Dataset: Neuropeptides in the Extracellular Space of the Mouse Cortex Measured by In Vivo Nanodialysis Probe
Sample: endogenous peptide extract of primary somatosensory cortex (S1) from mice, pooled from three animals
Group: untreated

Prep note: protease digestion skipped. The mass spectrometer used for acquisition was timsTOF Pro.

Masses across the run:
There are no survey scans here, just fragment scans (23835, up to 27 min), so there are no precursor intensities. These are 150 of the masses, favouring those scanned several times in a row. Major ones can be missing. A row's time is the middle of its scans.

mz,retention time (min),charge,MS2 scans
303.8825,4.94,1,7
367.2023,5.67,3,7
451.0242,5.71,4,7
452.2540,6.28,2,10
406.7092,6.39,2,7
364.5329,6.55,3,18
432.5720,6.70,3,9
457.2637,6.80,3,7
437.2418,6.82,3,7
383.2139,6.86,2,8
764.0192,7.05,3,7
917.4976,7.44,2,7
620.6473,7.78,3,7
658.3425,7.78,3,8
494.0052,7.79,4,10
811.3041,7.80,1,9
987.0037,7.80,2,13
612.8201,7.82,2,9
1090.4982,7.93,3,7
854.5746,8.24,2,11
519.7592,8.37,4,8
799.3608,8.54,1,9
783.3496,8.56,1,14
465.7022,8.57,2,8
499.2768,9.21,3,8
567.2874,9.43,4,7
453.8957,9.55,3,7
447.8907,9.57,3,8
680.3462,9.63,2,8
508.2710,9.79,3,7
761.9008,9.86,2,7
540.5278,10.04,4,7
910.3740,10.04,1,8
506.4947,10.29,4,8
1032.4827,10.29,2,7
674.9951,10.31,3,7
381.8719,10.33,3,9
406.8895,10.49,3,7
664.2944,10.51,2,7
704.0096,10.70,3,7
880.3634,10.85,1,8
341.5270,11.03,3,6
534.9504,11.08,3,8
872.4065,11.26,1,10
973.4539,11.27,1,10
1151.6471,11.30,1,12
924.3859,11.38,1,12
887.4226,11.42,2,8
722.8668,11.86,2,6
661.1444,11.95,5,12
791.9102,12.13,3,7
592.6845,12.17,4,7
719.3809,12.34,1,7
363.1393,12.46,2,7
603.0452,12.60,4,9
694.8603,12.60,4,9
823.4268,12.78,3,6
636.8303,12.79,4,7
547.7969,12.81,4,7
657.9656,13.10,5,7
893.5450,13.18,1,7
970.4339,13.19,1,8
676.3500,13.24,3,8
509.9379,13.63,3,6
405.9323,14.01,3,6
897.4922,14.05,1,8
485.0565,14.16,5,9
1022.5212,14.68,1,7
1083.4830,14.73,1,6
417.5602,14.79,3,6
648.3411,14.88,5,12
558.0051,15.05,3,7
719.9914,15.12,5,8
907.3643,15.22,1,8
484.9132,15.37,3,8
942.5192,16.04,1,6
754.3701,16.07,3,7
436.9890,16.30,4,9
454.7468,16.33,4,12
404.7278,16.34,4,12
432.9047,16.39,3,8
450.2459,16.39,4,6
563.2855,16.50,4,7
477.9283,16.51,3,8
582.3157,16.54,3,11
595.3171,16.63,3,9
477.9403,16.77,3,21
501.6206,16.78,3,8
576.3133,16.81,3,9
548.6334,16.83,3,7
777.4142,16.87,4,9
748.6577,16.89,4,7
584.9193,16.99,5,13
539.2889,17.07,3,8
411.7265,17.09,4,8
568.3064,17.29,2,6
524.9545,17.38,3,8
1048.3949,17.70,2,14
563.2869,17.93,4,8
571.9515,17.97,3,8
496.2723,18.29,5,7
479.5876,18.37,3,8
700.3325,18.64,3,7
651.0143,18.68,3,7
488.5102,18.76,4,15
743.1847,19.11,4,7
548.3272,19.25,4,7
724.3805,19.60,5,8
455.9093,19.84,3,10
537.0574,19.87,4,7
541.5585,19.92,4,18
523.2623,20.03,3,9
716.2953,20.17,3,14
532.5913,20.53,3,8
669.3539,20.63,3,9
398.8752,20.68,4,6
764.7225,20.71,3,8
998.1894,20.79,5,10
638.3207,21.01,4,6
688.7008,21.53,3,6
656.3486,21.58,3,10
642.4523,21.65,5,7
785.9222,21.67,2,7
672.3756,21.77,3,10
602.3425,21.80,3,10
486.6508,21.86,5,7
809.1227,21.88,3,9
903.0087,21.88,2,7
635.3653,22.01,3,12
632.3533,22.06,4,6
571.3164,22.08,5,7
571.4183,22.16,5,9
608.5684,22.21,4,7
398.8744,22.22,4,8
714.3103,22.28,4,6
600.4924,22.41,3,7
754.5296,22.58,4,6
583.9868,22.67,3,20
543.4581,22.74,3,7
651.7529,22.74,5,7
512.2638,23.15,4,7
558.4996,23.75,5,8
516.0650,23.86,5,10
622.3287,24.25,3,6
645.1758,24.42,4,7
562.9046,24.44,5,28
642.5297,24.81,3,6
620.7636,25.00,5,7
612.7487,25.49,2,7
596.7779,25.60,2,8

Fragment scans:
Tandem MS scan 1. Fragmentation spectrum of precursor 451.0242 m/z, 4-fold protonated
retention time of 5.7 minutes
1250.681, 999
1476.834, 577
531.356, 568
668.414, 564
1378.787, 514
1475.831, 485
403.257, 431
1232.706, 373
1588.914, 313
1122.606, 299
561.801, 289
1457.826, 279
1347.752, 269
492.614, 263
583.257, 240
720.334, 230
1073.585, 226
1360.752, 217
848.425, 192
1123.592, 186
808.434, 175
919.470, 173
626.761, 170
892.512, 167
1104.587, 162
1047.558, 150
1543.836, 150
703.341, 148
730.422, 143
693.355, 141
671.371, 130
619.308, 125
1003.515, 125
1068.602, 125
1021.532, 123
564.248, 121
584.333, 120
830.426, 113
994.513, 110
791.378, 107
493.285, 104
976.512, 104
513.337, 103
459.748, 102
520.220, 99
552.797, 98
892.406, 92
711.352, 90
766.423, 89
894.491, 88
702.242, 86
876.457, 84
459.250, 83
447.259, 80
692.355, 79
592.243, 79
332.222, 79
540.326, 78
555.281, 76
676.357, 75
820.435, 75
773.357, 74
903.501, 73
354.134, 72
ID: VLLPKKTESHHKAKGK
Certainty: high, 99%
Marked peaks: 332.222 is y3, 403.257 is y4, 492.614 is y13+++, 531.356 is y5, 552.797 is y10-H2O++, 561.801 is y10++, 584.333 is PKKTE internal, 668.414 is y6, 671.371 is PKKTES internal, 892.512 is y8, 1021.532 is y9, 1104.587 is y10-H2O, 1122.606 is y10, 1250.681 is y11, 1360.752 is y12-H2O, 1378.787 is y12, 1457.826 is y13-H2O, 1475.831 is y13, 1476.834 is y13 M+1, 1588.914 is y14

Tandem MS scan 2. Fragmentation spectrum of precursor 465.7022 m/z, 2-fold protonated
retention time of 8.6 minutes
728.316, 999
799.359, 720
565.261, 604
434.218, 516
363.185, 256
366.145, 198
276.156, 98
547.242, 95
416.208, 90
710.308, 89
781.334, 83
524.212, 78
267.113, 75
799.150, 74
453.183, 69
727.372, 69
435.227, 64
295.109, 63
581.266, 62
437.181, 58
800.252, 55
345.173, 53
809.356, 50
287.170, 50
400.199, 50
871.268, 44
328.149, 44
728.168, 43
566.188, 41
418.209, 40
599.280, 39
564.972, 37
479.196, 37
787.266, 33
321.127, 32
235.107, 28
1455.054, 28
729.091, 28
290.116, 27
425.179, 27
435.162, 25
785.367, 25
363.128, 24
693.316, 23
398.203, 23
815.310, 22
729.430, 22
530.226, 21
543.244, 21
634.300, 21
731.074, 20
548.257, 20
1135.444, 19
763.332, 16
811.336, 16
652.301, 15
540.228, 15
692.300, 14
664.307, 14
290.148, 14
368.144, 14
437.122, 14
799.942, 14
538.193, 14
ID: MAYMASKE
Certainty: high, 99%
Marked peaks: 235.107 is AY internal, 267.113 is YM-CO internal, 276.156 is y2, 287.170 is ASK internal, 290.116 is MAS internal, 295.109 is YM internal, 345.173 is y3-H2O, 363.185 is y3, 366.145 is b3, 416.208 is y4-H2O, 418.209 is MASK internal, 434.218 is y4, 437.181 is AYMA internal, 565.261 is y5, 710.308 is y6-H2O, 728.316 is y6, 799.359 is y7

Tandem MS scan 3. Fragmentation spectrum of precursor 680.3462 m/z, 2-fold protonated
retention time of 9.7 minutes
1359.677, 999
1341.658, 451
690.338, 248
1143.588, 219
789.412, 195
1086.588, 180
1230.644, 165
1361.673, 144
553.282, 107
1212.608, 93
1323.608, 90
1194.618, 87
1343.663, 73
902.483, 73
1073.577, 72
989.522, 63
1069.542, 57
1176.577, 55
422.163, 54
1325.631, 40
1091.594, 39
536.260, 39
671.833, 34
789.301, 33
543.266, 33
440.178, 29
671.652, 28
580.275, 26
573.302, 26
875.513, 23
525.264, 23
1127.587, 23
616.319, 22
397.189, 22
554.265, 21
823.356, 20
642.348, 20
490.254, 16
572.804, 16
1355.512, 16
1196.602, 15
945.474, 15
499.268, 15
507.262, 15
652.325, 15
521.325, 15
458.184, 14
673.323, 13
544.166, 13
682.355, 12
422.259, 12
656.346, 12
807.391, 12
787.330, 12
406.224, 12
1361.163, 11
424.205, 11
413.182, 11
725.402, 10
ID: ESGPSIVHRKCF
Certainty: high, 99%
Marked peaks: 397.189 is y3, 422.259 is HRK internal, 440.178 is b5-H2O, 458.184 is b5, 521.325 is VHRK internal, 525.264 is HRKC internal, 536.260 is y4-NH3, 553.282 is y4, 652.325 is b7-H2O, 671.833 is p-NH3++, 673.323 is y5-NH3, 690.338 is y5, 789.412 is y6, 807.391 is b8, 902.483 is y7, 945.474 is b9-H2O, 989.522 is y8, 1069.542 is y9-NH3, 1073.577 is b10-H2O, 1086.588 is y9, 1091.594 is b10, 1143.588 is y10, 1176.577 is b11-H2O, 1194.618 is b11, 1212.608 is y11-H2O, 1230.644 is y11, 1359.677 is p

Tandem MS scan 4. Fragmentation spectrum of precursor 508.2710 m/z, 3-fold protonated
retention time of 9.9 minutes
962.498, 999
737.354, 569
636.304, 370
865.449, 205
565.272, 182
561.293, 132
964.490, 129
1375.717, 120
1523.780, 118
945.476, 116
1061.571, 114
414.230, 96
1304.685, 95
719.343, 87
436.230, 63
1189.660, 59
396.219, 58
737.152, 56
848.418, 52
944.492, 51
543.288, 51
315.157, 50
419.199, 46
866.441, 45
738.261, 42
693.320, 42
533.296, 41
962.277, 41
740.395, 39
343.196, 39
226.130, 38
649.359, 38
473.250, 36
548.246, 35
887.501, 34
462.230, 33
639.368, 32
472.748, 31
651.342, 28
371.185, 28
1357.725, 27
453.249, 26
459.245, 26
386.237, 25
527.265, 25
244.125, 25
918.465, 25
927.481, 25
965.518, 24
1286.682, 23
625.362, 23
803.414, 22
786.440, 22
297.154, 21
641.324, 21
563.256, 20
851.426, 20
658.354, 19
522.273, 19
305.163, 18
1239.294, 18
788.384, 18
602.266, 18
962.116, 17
ID: FADKVPKTAENFR
Certainty: high, 99%
Marked peaks: 244.125 is DK internal, 305.163 is y2-NH3, 343.196 is DKV internal, 414.230 is ADKV internal, 419.199 is y3-NH3, 436.230 is y3, 459.245 is y12+++, 462.230 is b4, 472.748 is y8-H2O++, 473.250 is y8-NH3++, 522.273 is y9-H2O++, 543.288 is b5-H2O, 548.246 is y4-NH3, 561.293 is b5, 565.272 is y4, 636.304 is y5, 641.324 is b6-NH3, 658.354 is b6, 719.343 is y6-H2O, 737.354 is y6, 786.440 is b7, 848.418 is y7-NH3, 865.449 is y7, 887.501 is b8, 944.492 is y8-H2O, 945.476 is y8-NH3, 962.498 is y8, 1061.571 is y9, 1189.660 is y10, 1286.682 is y11-H2O, 1304.685 is y11, 1357.725 is y12-H2O, 1375.717 is y12

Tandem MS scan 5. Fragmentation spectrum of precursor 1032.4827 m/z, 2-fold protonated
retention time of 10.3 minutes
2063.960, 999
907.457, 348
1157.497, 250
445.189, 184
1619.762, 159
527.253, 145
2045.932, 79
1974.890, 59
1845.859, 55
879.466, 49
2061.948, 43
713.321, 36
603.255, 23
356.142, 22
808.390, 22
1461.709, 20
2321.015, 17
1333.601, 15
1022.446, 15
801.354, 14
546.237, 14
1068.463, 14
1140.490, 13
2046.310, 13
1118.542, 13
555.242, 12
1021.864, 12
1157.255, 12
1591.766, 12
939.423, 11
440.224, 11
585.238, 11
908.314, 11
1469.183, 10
ID: DRPASPPSVPGGSQQGTPEEA
Certainty: high, 99%
Marked peaks: 356.142 is PEE internal, 440.224 is b4, 445.189 is y4, 527.253 is b5, 546.237 is y5, 603.255 is y6, 808.390 is b8, 879.466 is a9, 907.457 is b9, 1118.542 is b12, 1157.497 is y12, 1461.709 is b15, 1591.766 is a17, 1619.762 is b17, 1845.859 is b19, 1974.890 is b20

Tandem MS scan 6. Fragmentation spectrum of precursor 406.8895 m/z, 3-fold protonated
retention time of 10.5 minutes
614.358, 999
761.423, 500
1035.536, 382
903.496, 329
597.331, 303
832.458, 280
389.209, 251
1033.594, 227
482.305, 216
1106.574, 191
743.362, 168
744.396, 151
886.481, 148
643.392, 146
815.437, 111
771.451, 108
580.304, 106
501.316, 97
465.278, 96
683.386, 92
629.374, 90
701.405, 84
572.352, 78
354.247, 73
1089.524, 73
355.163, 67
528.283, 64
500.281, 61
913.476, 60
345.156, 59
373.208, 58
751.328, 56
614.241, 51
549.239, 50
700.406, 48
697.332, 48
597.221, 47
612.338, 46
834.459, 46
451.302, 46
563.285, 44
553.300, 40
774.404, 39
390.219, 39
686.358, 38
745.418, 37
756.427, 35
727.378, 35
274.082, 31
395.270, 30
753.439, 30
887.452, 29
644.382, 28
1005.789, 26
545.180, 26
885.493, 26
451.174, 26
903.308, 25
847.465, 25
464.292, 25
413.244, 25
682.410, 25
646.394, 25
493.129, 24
ID: LAMAAFPKKQN
Certainty: high, 99%
Marked peaks: 345.156 is AMAA internal, 354.247 is PKK internal, 389.209 is y3, 482.305 is PKKQ internal, 500.281 is y4-NH3, 501.316 is FPKK internal, 597.331 is y5-NH3, 614.358 is y5, 744.396 is y6-NH3, 761.423 is y6, 815.437 is y7-NH3, 832.458 is y7, 886.481 is y8-NH3, 903.496 is y8

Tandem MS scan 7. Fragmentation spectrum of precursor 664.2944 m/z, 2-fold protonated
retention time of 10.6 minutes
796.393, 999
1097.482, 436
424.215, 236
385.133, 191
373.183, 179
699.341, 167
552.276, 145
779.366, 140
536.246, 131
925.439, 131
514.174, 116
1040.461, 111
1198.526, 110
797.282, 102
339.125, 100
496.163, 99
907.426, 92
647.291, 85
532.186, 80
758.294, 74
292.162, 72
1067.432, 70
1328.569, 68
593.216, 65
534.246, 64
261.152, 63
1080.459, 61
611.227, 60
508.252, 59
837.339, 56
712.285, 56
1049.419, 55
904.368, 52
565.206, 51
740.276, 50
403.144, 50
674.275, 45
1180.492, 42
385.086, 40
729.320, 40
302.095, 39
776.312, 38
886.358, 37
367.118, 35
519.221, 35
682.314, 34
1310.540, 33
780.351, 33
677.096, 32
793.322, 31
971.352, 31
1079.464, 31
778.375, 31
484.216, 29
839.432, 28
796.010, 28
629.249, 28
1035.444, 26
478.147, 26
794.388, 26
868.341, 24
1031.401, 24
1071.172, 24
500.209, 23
ID: ETGDEPFQYKN
Certainty: high, 99%
Marked peaks: 261.152 is y2, 292.162 is YK internal, 302.095 is GDE internal, 373.183 is PFQ internal, 385.133 is b4-H2O, 403.144 is b4, 424.215 is y3, 514.174 is b5-H2O, 532.186 is b5, 536.246 is PFQY internal, 552.276 is y4, 611.227 is b6-H2O, 629.249 is b6, 682.314 is y5-NH3, 699.341 is y5, 758.294 is b7-H2O, 776.312 is b7, 779.366 is y6-NH3, 796.393 is y6, 886.358 is b8-H2O, 904.368 is b8, 907.426 is y7-H2O, 925.439 is y7, 1040.461 is y8, 1049.419 is b9-H2O, 1067.432 is b9, 1079.464 is y9-H2O, 1080.459 is y9-NH3, 1097.482 is y9, 1198.526 is y10

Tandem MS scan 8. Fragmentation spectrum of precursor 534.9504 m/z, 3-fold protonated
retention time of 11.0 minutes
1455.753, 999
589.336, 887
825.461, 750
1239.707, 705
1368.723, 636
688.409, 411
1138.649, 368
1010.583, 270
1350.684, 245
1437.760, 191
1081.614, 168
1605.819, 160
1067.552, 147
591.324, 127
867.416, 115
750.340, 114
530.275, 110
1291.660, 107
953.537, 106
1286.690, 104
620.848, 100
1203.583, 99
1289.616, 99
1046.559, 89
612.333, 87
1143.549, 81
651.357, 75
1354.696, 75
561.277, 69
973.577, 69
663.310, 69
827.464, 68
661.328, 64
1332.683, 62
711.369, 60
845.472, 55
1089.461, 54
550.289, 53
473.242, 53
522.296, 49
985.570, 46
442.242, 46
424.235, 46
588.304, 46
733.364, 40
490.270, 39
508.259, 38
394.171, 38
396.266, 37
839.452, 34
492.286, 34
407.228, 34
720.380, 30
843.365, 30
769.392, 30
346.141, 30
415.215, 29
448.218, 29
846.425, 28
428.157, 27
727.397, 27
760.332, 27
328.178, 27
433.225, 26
ID: FSETGAGKHVPRAVF
Certainty: high, 99%
Marked peaks: 346.141 is b3-H2O, 492.286 is y4, 589.336 is y5, 661.328 is b13-NH3++, 688.409 is y6, 825.461 is y7, 1010.583 is y9, 1081.614 is y10, 1138.649 is y11, 1239.707 is y12, 1368.723 is y13, 1437.760 is b14, 1455.753 is y14

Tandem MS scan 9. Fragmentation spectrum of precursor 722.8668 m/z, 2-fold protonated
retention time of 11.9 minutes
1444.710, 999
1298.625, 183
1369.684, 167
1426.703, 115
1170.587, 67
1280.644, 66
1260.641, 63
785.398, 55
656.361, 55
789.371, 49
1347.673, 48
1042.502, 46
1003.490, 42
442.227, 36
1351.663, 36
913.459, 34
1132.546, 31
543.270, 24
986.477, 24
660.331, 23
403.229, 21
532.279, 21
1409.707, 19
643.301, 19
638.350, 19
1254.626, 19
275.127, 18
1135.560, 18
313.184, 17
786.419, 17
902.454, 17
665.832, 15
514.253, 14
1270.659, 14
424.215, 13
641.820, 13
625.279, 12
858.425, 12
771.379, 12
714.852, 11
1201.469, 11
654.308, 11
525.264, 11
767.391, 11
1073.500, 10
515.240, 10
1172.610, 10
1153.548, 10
ID: PSKETIEQEKQAG
Certainty: high, 99%
Marked peaks: 313.184 is b3, 403.229 is y4, 424.215 is b4-H2O, 442.227 is b4, 514.253 is y5-H2O, 515.240 is y5-NH3, 525.264 is b5-H2O, 532.279 is y5, 543.270 is b5, 638.350 is b6-H2O, 643.301 is y6-NH3, 656.361 is b6, 660.331 is y6, 665.832 is y12-NH3++, 767.391 is b7-H2O, 785.398 is b7, 789.371 is y7, 902.454 is y8, 913.459 is b8, 986.477 is y9-NH3, 1003.490 is y9, 1042.502 is b9, 1132.546 is y10, 1170.587 is b10, 1260.641 is y11, 1280.644 is b11-H2O, 1347.673 is y12, 1351.663 is b12-H2O, 1369.684 is b12

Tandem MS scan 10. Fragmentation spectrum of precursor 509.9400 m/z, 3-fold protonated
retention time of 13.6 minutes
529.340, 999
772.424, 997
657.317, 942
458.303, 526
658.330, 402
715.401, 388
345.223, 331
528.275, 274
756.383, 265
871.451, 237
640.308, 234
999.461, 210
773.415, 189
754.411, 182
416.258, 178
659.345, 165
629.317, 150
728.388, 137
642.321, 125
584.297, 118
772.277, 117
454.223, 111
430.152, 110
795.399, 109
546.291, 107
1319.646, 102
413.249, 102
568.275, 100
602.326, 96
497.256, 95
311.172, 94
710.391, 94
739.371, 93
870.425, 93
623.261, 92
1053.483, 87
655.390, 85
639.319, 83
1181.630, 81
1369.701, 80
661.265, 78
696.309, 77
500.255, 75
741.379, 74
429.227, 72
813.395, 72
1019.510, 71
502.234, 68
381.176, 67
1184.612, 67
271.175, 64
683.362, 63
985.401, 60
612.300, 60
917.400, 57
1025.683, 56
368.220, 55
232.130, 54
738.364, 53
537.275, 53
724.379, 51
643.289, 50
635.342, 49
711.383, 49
ID: KVNADEVGGEALGRL
Certainty: high, 99%
Marked peaks: 271.175 is y2-NH3, 345.223 is y3, 413.249 is b4, 430.152 is NADE internal, 458.303 is y4, 528.275 is b5, 529.340 is y5, 612.300 is b13-NH3++, 629.317 is a6, 639.319 is b6-H2O, 642.321 is y13-NH3++, 657.317 is b6, 715.401 is y7, 728.388 is a7, 738.364 is b7-H2O, 739.371 is b7-NH3, 754.411 is y8-H2O, 756.383 is b7, 772.424 is y8, 795.399 is b8-H2O, 813.395 is b8, 870.425 is b9, 999.461 is b10, 1053.483 is b11-NH3

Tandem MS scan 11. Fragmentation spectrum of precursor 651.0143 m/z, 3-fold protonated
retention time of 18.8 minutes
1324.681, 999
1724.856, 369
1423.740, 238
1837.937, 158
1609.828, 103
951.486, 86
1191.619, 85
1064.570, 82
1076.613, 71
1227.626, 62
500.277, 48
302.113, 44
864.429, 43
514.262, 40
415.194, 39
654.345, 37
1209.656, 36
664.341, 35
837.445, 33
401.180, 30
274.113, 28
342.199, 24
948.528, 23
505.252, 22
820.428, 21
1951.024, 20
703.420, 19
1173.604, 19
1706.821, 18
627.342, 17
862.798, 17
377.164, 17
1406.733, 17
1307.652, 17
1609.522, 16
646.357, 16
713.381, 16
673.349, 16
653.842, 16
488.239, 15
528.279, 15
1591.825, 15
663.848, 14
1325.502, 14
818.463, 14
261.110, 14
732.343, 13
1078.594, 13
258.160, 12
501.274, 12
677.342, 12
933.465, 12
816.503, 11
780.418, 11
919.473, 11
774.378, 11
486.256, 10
ID: ILDWVPYINGKFKKDD
Certainty: high, 99%
Marked peaks: 302.113 is DW internal, 342.199 is b3, 377.164 is y3, 401.180 is DWV internal, 415.194 is LDW internal, 488.239 is y4-NH3, 505.252 is y4, 514.262 is LDWV internal, 528.279 is b4, 627.342 is b5, 653.842 is y11-H2O++, 780.418 is y6, 820.428 is y7-NH3, 837.445 is y7, 919.473 is y15++, 933.465 is y8-H2O, 951.486 is y8, 1064.570 is y9, 1227.626 is y10, 1307.652 is y11-NH3, 1324.681 is y11, 1406.733 is y12-NH3, 1423.740 is y12, 1591.825 is y13-H2O, 1609.828 is y13, 1706.821 is y14-H2O, 1724.856 is y14, 1837.937 is y15, 1951.024 is p

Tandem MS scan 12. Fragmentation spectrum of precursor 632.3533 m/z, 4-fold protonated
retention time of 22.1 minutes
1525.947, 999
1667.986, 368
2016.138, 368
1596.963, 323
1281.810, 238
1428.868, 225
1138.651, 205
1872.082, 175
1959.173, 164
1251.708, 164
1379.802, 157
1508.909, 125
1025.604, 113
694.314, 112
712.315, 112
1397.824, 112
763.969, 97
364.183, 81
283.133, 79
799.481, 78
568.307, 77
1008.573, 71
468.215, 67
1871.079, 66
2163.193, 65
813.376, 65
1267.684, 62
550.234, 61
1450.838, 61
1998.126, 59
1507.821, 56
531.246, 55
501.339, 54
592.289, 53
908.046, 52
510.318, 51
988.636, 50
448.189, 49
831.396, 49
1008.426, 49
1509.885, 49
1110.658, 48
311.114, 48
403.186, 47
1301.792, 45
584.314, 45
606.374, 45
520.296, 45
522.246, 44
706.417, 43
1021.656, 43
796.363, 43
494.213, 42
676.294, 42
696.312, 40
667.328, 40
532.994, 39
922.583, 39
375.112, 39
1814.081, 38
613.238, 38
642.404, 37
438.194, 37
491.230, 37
ID: TVYFGSGFAAPFFIVRHQLLKK
Certainty: high, 99%
Marked peaks: 364.183 is b3, 532.994 is y13+++, 694.314 is b7-H2O, 706.417 is y11-NH3++, 712.315 is b7, 908.046 is y15++, 922.583 is y7, 1008.573 is y18++, 1021.656 is y8, 1281.810 is y10, 1428.868 is y11, 1508.909 is y12-NH3, 1525.947 is y12, 1596.963 is y13, 1667.986 is y14, 1872.082 is y16, 1998.126 is y18-H2O, 2016.138 is y18, 2163.193 is y19

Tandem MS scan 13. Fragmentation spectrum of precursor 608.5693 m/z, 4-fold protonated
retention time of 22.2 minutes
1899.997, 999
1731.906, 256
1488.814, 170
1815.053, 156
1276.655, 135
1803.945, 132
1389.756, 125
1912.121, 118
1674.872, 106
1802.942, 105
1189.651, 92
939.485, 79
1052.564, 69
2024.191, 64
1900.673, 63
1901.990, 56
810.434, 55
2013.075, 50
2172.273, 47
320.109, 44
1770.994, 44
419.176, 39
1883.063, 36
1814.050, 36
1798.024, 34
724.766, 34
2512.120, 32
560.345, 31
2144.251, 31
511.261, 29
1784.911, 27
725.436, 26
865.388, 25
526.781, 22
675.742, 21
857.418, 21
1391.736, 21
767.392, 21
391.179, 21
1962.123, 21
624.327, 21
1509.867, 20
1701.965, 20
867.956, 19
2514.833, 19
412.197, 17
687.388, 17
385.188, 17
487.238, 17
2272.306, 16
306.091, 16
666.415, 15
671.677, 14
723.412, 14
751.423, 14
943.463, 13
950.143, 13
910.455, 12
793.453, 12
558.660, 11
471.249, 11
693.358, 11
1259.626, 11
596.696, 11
ID: VCCLLPAGWVLSHLESYKKRE
Certainty: high, 99%
Marked peaks: 306.091 is b3, 320.109 is CCL internal, 391.179 is a4, 412.197 is PAGW internal, 419.176 is b4, 511.261 is PAGWV internal, 526.781 is y8++, 560.345 is y4, 723.412 is y5, 810.434 is y6, 939.485 is y7, 943.463 is b9, 1052.564 is y8, 1259.626 is y10-NH3, 1276.655 is y10, 1389.756 is y11, 1488.814 is y12, 1674.872 is y13, 1731.906 is y14, 1784.911 is y15-H2O, 1802.942 is y15, 1803.945 is y15 M+1, 1899.997 is y16, 2013.075 is y17

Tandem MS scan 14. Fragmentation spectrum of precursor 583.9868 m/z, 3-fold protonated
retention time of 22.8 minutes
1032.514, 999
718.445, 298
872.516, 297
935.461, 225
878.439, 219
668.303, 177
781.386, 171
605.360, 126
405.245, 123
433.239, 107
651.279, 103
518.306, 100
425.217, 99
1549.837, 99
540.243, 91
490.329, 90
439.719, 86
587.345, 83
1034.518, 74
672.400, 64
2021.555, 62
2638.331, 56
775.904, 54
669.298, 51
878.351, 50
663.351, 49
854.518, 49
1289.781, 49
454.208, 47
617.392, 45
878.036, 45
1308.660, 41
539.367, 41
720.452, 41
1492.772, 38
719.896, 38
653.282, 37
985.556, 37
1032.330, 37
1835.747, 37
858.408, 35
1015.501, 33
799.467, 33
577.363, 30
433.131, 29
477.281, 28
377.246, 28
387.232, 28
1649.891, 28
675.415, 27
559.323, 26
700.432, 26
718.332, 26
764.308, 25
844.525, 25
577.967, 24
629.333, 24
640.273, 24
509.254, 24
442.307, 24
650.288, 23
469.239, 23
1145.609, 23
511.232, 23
ID: TVIKYLPGPLQDMFK
Certainty: low, 50%
Close rivals: TVLKYLPGPLQDMFK, low, 50%
Mass alone cannot separate the I and L versions.
Marked peaks, assuming the first: 405.245 is IKY internal, 425.217 is y3, 439.719 is y7++, 442.307 is b4, 540.243 is y4, 577.363 is a5, 587.345 is b5-H2O, 605.360 is b5, 650.288 is y5-H2O, 651.279 is y5-NH3, 668.303 is y5, 700.432 is b6-H2O, 718.445 is b6, 719.896 is b13-H2O++, 781.386 is y6, 844.525 is a8, 854.518 is b8-H2O, 872.516 is b8, 878.439 is y7, 935.461 is y8, 1032.514 is y9, 1145.609 is y10, 1308.660 is y11, 1549.837 is y13

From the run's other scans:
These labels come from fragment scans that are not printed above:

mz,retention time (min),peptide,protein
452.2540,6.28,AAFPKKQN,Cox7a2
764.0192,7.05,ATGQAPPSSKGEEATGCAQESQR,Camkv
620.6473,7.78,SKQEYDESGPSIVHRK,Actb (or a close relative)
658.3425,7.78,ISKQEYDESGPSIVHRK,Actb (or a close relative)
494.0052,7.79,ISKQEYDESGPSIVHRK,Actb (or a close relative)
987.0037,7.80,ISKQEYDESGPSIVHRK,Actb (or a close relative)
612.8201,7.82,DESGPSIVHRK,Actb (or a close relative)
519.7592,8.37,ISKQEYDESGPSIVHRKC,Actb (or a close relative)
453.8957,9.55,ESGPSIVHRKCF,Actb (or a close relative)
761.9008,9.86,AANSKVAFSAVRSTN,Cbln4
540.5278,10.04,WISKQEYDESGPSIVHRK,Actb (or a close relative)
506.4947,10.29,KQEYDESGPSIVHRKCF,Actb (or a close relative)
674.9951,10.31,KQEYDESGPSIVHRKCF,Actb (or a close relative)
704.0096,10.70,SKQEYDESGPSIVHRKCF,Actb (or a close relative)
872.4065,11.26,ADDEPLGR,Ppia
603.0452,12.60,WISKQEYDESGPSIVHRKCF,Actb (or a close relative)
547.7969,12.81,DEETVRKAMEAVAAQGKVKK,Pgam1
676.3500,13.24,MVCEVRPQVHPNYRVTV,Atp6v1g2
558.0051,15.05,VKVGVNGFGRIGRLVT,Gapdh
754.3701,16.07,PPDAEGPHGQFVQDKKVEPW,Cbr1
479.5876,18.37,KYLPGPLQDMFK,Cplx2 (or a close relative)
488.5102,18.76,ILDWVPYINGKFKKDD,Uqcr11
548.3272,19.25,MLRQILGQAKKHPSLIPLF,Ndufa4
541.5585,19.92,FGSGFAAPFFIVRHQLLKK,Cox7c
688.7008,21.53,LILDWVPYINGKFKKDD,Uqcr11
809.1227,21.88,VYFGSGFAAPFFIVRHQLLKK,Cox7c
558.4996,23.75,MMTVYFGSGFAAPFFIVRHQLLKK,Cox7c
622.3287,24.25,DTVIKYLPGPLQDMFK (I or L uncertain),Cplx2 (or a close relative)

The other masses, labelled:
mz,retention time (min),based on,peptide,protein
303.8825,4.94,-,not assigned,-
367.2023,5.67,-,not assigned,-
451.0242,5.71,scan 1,VLLPKKTESHHKAKGK,H2ac4 (or a close relative)
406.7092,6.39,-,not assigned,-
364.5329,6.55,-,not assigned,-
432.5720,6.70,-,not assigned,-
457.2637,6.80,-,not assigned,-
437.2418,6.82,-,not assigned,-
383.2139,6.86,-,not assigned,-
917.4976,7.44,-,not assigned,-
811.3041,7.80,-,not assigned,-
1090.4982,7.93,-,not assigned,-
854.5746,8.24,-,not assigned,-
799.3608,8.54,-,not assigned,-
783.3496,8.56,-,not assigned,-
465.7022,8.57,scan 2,MAYMASKE,Gapdh
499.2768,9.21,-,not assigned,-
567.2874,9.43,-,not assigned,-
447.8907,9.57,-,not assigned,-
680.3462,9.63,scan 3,ESGPSIVHRKCF,Actb (or a close relative)
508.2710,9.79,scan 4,FADKVPKTAENFR,Ppia
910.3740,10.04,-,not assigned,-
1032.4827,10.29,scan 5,DRPASPPSVPGGSQQGTPEEA,Vgf
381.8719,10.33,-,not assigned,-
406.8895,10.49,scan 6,LAMAAFPKKQN,Cox7a2
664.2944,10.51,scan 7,ETGDEPFQYKN,Glul
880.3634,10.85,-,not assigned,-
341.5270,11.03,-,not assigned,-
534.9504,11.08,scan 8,FSETGAGKHVPRAVF,Tuba1a (or a close relative)
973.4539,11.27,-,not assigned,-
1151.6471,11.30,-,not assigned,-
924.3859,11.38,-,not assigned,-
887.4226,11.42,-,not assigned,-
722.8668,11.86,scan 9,PSKETIEQEKQAG,Tmsb4x
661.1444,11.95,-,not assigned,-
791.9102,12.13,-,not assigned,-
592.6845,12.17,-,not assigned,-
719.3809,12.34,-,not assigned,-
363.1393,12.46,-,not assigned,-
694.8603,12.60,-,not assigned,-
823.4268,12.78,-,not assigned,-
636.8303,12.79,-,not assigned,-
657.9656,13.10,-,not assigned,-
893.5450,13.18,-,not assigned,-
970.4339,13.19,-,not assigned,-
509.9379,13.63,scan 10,KVNADEVGGEALGRL,Hbb-bs
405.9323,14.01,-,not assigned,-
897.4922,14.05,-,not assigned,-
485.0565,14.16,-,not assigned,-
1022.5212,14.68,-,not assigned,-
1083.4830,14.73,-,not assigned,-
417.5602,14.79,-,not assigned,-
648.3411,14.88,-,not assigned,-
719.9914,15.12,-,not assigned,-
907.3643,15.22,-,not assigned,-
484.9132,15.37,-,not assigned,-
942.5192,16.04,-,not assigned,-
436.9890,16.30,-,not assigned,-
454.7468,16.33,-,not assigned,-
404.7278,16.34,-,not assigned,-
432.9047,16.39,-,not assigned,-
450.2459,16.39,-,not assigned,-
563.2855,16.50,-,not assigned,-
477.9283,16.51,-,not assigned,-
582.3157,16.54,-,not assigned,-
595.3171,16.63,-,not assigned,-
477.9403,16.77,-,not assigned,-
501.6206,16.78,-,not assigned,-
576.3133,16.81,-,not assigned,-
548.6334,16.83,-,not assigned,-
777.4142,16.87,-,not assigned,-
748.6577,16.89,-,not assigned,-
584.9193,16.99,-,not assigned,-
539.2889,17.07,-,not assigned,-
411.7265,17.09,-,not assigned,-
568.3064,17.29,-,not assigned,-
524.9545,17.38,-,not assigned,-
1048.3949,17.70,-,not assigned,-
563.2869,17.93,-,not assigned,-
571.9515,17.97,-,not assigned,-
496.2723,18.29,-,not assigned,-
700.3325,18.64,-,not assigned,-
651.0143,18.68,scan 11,ILDWVPYINGKFKKDD,Uqcr11
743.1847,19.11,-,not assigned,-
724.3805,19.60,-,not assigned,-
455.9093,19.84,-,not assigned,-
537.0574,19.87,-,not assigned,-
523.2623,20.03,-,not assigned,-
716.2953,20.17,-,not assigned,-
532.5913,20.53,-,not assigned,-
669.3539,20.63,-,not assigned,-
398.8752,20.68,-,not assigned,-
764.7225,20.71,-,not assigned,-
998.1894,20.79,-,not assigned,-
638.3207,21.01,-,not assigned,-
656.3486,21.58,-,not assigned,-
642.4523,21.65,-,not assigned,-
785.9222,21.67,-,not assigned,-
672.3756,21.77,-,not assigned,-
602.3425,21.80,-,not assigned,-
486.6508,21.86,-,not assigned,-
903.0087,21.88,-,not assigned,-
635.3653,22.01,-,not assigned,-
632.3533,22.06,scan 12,TVYFGSGFAAPFFIVRHQLLKK,Cox7c
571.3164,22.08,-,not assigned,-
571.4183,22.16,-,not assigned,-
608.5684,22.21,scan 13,VCCLLPAGWVLSHLESYKKRE,Cox8a
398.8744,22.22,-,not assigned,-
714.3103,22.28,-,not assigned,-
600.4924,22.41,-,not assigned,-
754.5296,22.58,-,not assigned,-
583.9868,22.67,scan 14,TVIKYLPGPLQDMFK (I or L uncertain),Cplx2 (or a close relative)
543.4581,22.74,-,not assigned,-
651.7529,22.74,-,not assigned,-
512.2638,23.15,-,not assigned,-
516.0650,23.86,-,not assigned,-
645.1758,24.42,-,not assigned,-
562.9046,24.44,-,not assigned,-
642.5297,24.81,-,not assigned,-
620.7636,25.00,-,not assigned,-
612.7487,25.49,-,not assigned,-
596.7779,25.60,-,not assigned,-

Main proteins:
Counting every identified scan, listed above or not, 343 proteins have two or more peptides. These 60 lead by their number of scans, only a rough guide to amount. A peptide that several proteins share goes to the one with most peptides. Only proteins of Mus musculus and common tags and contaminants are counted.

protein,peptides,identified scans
"Actin, cytoplasmic 1 (Actb, P60710)",80,413
"Cytochrome c oxidase subunit 7C, mitochondrial (Cox7c, P17665)",23,134
"Tubulin alpha-1A chain (Tuba1a, P68369) (or a close relative)",47,103
"Complexin-2 (Cplx2, P84086)",22,88
"Phosphoglycerate mutase 1 (Pgam1, Q9DBJ1)",39,85
"Hemoglobin subunit alpha (Hba, P01942)",33,70
"Dihydropyrimidinase-related protein 2 (Dpysl2, O08553)",36,67
"Tubulin beta-5 chain (Tubb5, P99024)",37,66
"Glyceraldehyde-3-phosphate dehydrogenase (Gapdh, P16858)",35,63
"Peptidyl-prolyl cis-trans isomerase A (Ppia, P17742)",26,63
"Thymosin beta-4 (Tmsb4x, P20065)",21,58
"Cytochrome c oxidase subunit 8A, mitochondrial (Cox8a, Q64445)",16,56
"Myelin basic protein (Mbp, P04370)",27,54
"Parkinson disease protein 7 homolog (Park7, Q99LX0)",20,52
"Beta-globin (Hbb-bs, A8DUK4)",24,51
"Ubiquitin-ribosomal protein eS31 fusion protein (Rps27a, P62983) (or a close relative)",18,50
"14-3-3 protein zeta/delta (Ywhaz, P63101)",12,48
"Macrophage migration inhibitory factor (Mif, P34884)",22,41
"Cofilin-1 (Cfl1, P18760)",17,40
"Cytochrome c oxidase subunit 7A2, mitochondrial (Cox7a2, P48771)",11,40
"Carbonic anhydrase 2 (Ca2, P00920)",20,39
"Cytochrome b-c1 complex subunit 10 (Uqcr11, Q9CPX8)",10,39
"Alpha-enolase (Eno1, P17182)",8,39
"Neurosecretory protein VGF (Vgf, Q0VGU4)",20,36
"Creatine kinase B-type (Ckb, Q04447)",19,36
"Malate dehydrogenase, cytoplasmic (Mdh1, P14152)",26,35
"Aspartate aminotransferase, cytoplasmic (Got1, P05201)",21,34
"Beta-synuclein (Sncb, Q91ZZ3)",21,34
"Glutamine synthetase (Glul, P15105)",9,32
"Fructose-bisphosphate aldolase A (Aldoa, P05064)",18,31
"60 kDa heat shock protein, mitochondrial (Hspd1, P63038)",17,31
"Pyruvate kinase PKM (Pkm, P52480)",17,31
"Cytochrome c oxidase subunit NDUFA4 (Ndufa4, Q62425)",9,31
"Excitatory amino acid transporter 2 (Slc1a2, P43006)",15,30
"Microtubule-associated protein 1A (Map1a, Q9QYR6)",15,29
"V-type proton ATPase subunit G 1 (Atp6v1g1, Q9CR51)",8,29
"Phosphatidylethanolamine-binding protein 1 (Pebp1, P70296)",14,28
"NADH dehydrogenase [ubiquinone] 1 subunit C1, mitochondrial (Ndufc1, Q9CQY9)",11,27
"Microtubule-associated protein tau (Mapt, P10637)",15,26
"Neurogranin (Nrgn, P60761)",16,25
"Triosephosphate isomerase (Tpi1, P17751)",16,24
"Synaptosomal-associated protein 25 (Snap25, P60879)",14,24
"Malate dehydrogenase, mitochondrial (Mdh2, P08249)",12,24
"V-type proton ATPase subunit G 2 (Atp6v1g2, Q9WTT4)",9,24
"Gamma-enolase (Eno2, P17183)",17,23
"Electron transfer flavoprotein subunit alpha, mitochondrial (Etfa, Q99LC5)",7,23
"Calmodulin regulator protein PCP4 (Pcp4, P63054)",14,22
"Stathmin (Stmn1, P54227)",9,22
"Heat shock protein HSP 90-alpha (Hsp90aa1, P07901)",11,21
"Glutathione S-transferase Mu 1 (Gstm1, P10649)",10,21
"Protein phosphatase 1 regulatory subunit 1B (Ppp1r1b, Q60829)",10,21
"ATP synthase F(0) complex subunit g, mitochondrial (Atp5mg, Q9CPQ8)",9,21
"Peroxiredoxin-6 (Prdx6, O08709)",8,21
"Ubiquitin thioesterase OTUB1 (Otub1, Q7TQI3)",8,20
"Aconitate hydratase, mitochondrial (Aco2, Q99KI0)",11,19
"Ubiquitin carboxyl-terminal hydrolase isozyme L1 (Uchl1, Q9R0P9)",10,19
"Tubulin alpha-4A chain (Tuba4a, P68368)",9,19
"14-3-3 protein gamma (Ywhag, P61982)",8,19
"Cytochrome c oxidase subunit 7B, mitochondrial (Cox7b, P56393)",8,19
"14-3-3 protein theta (Ywhaq, P68254)",9,18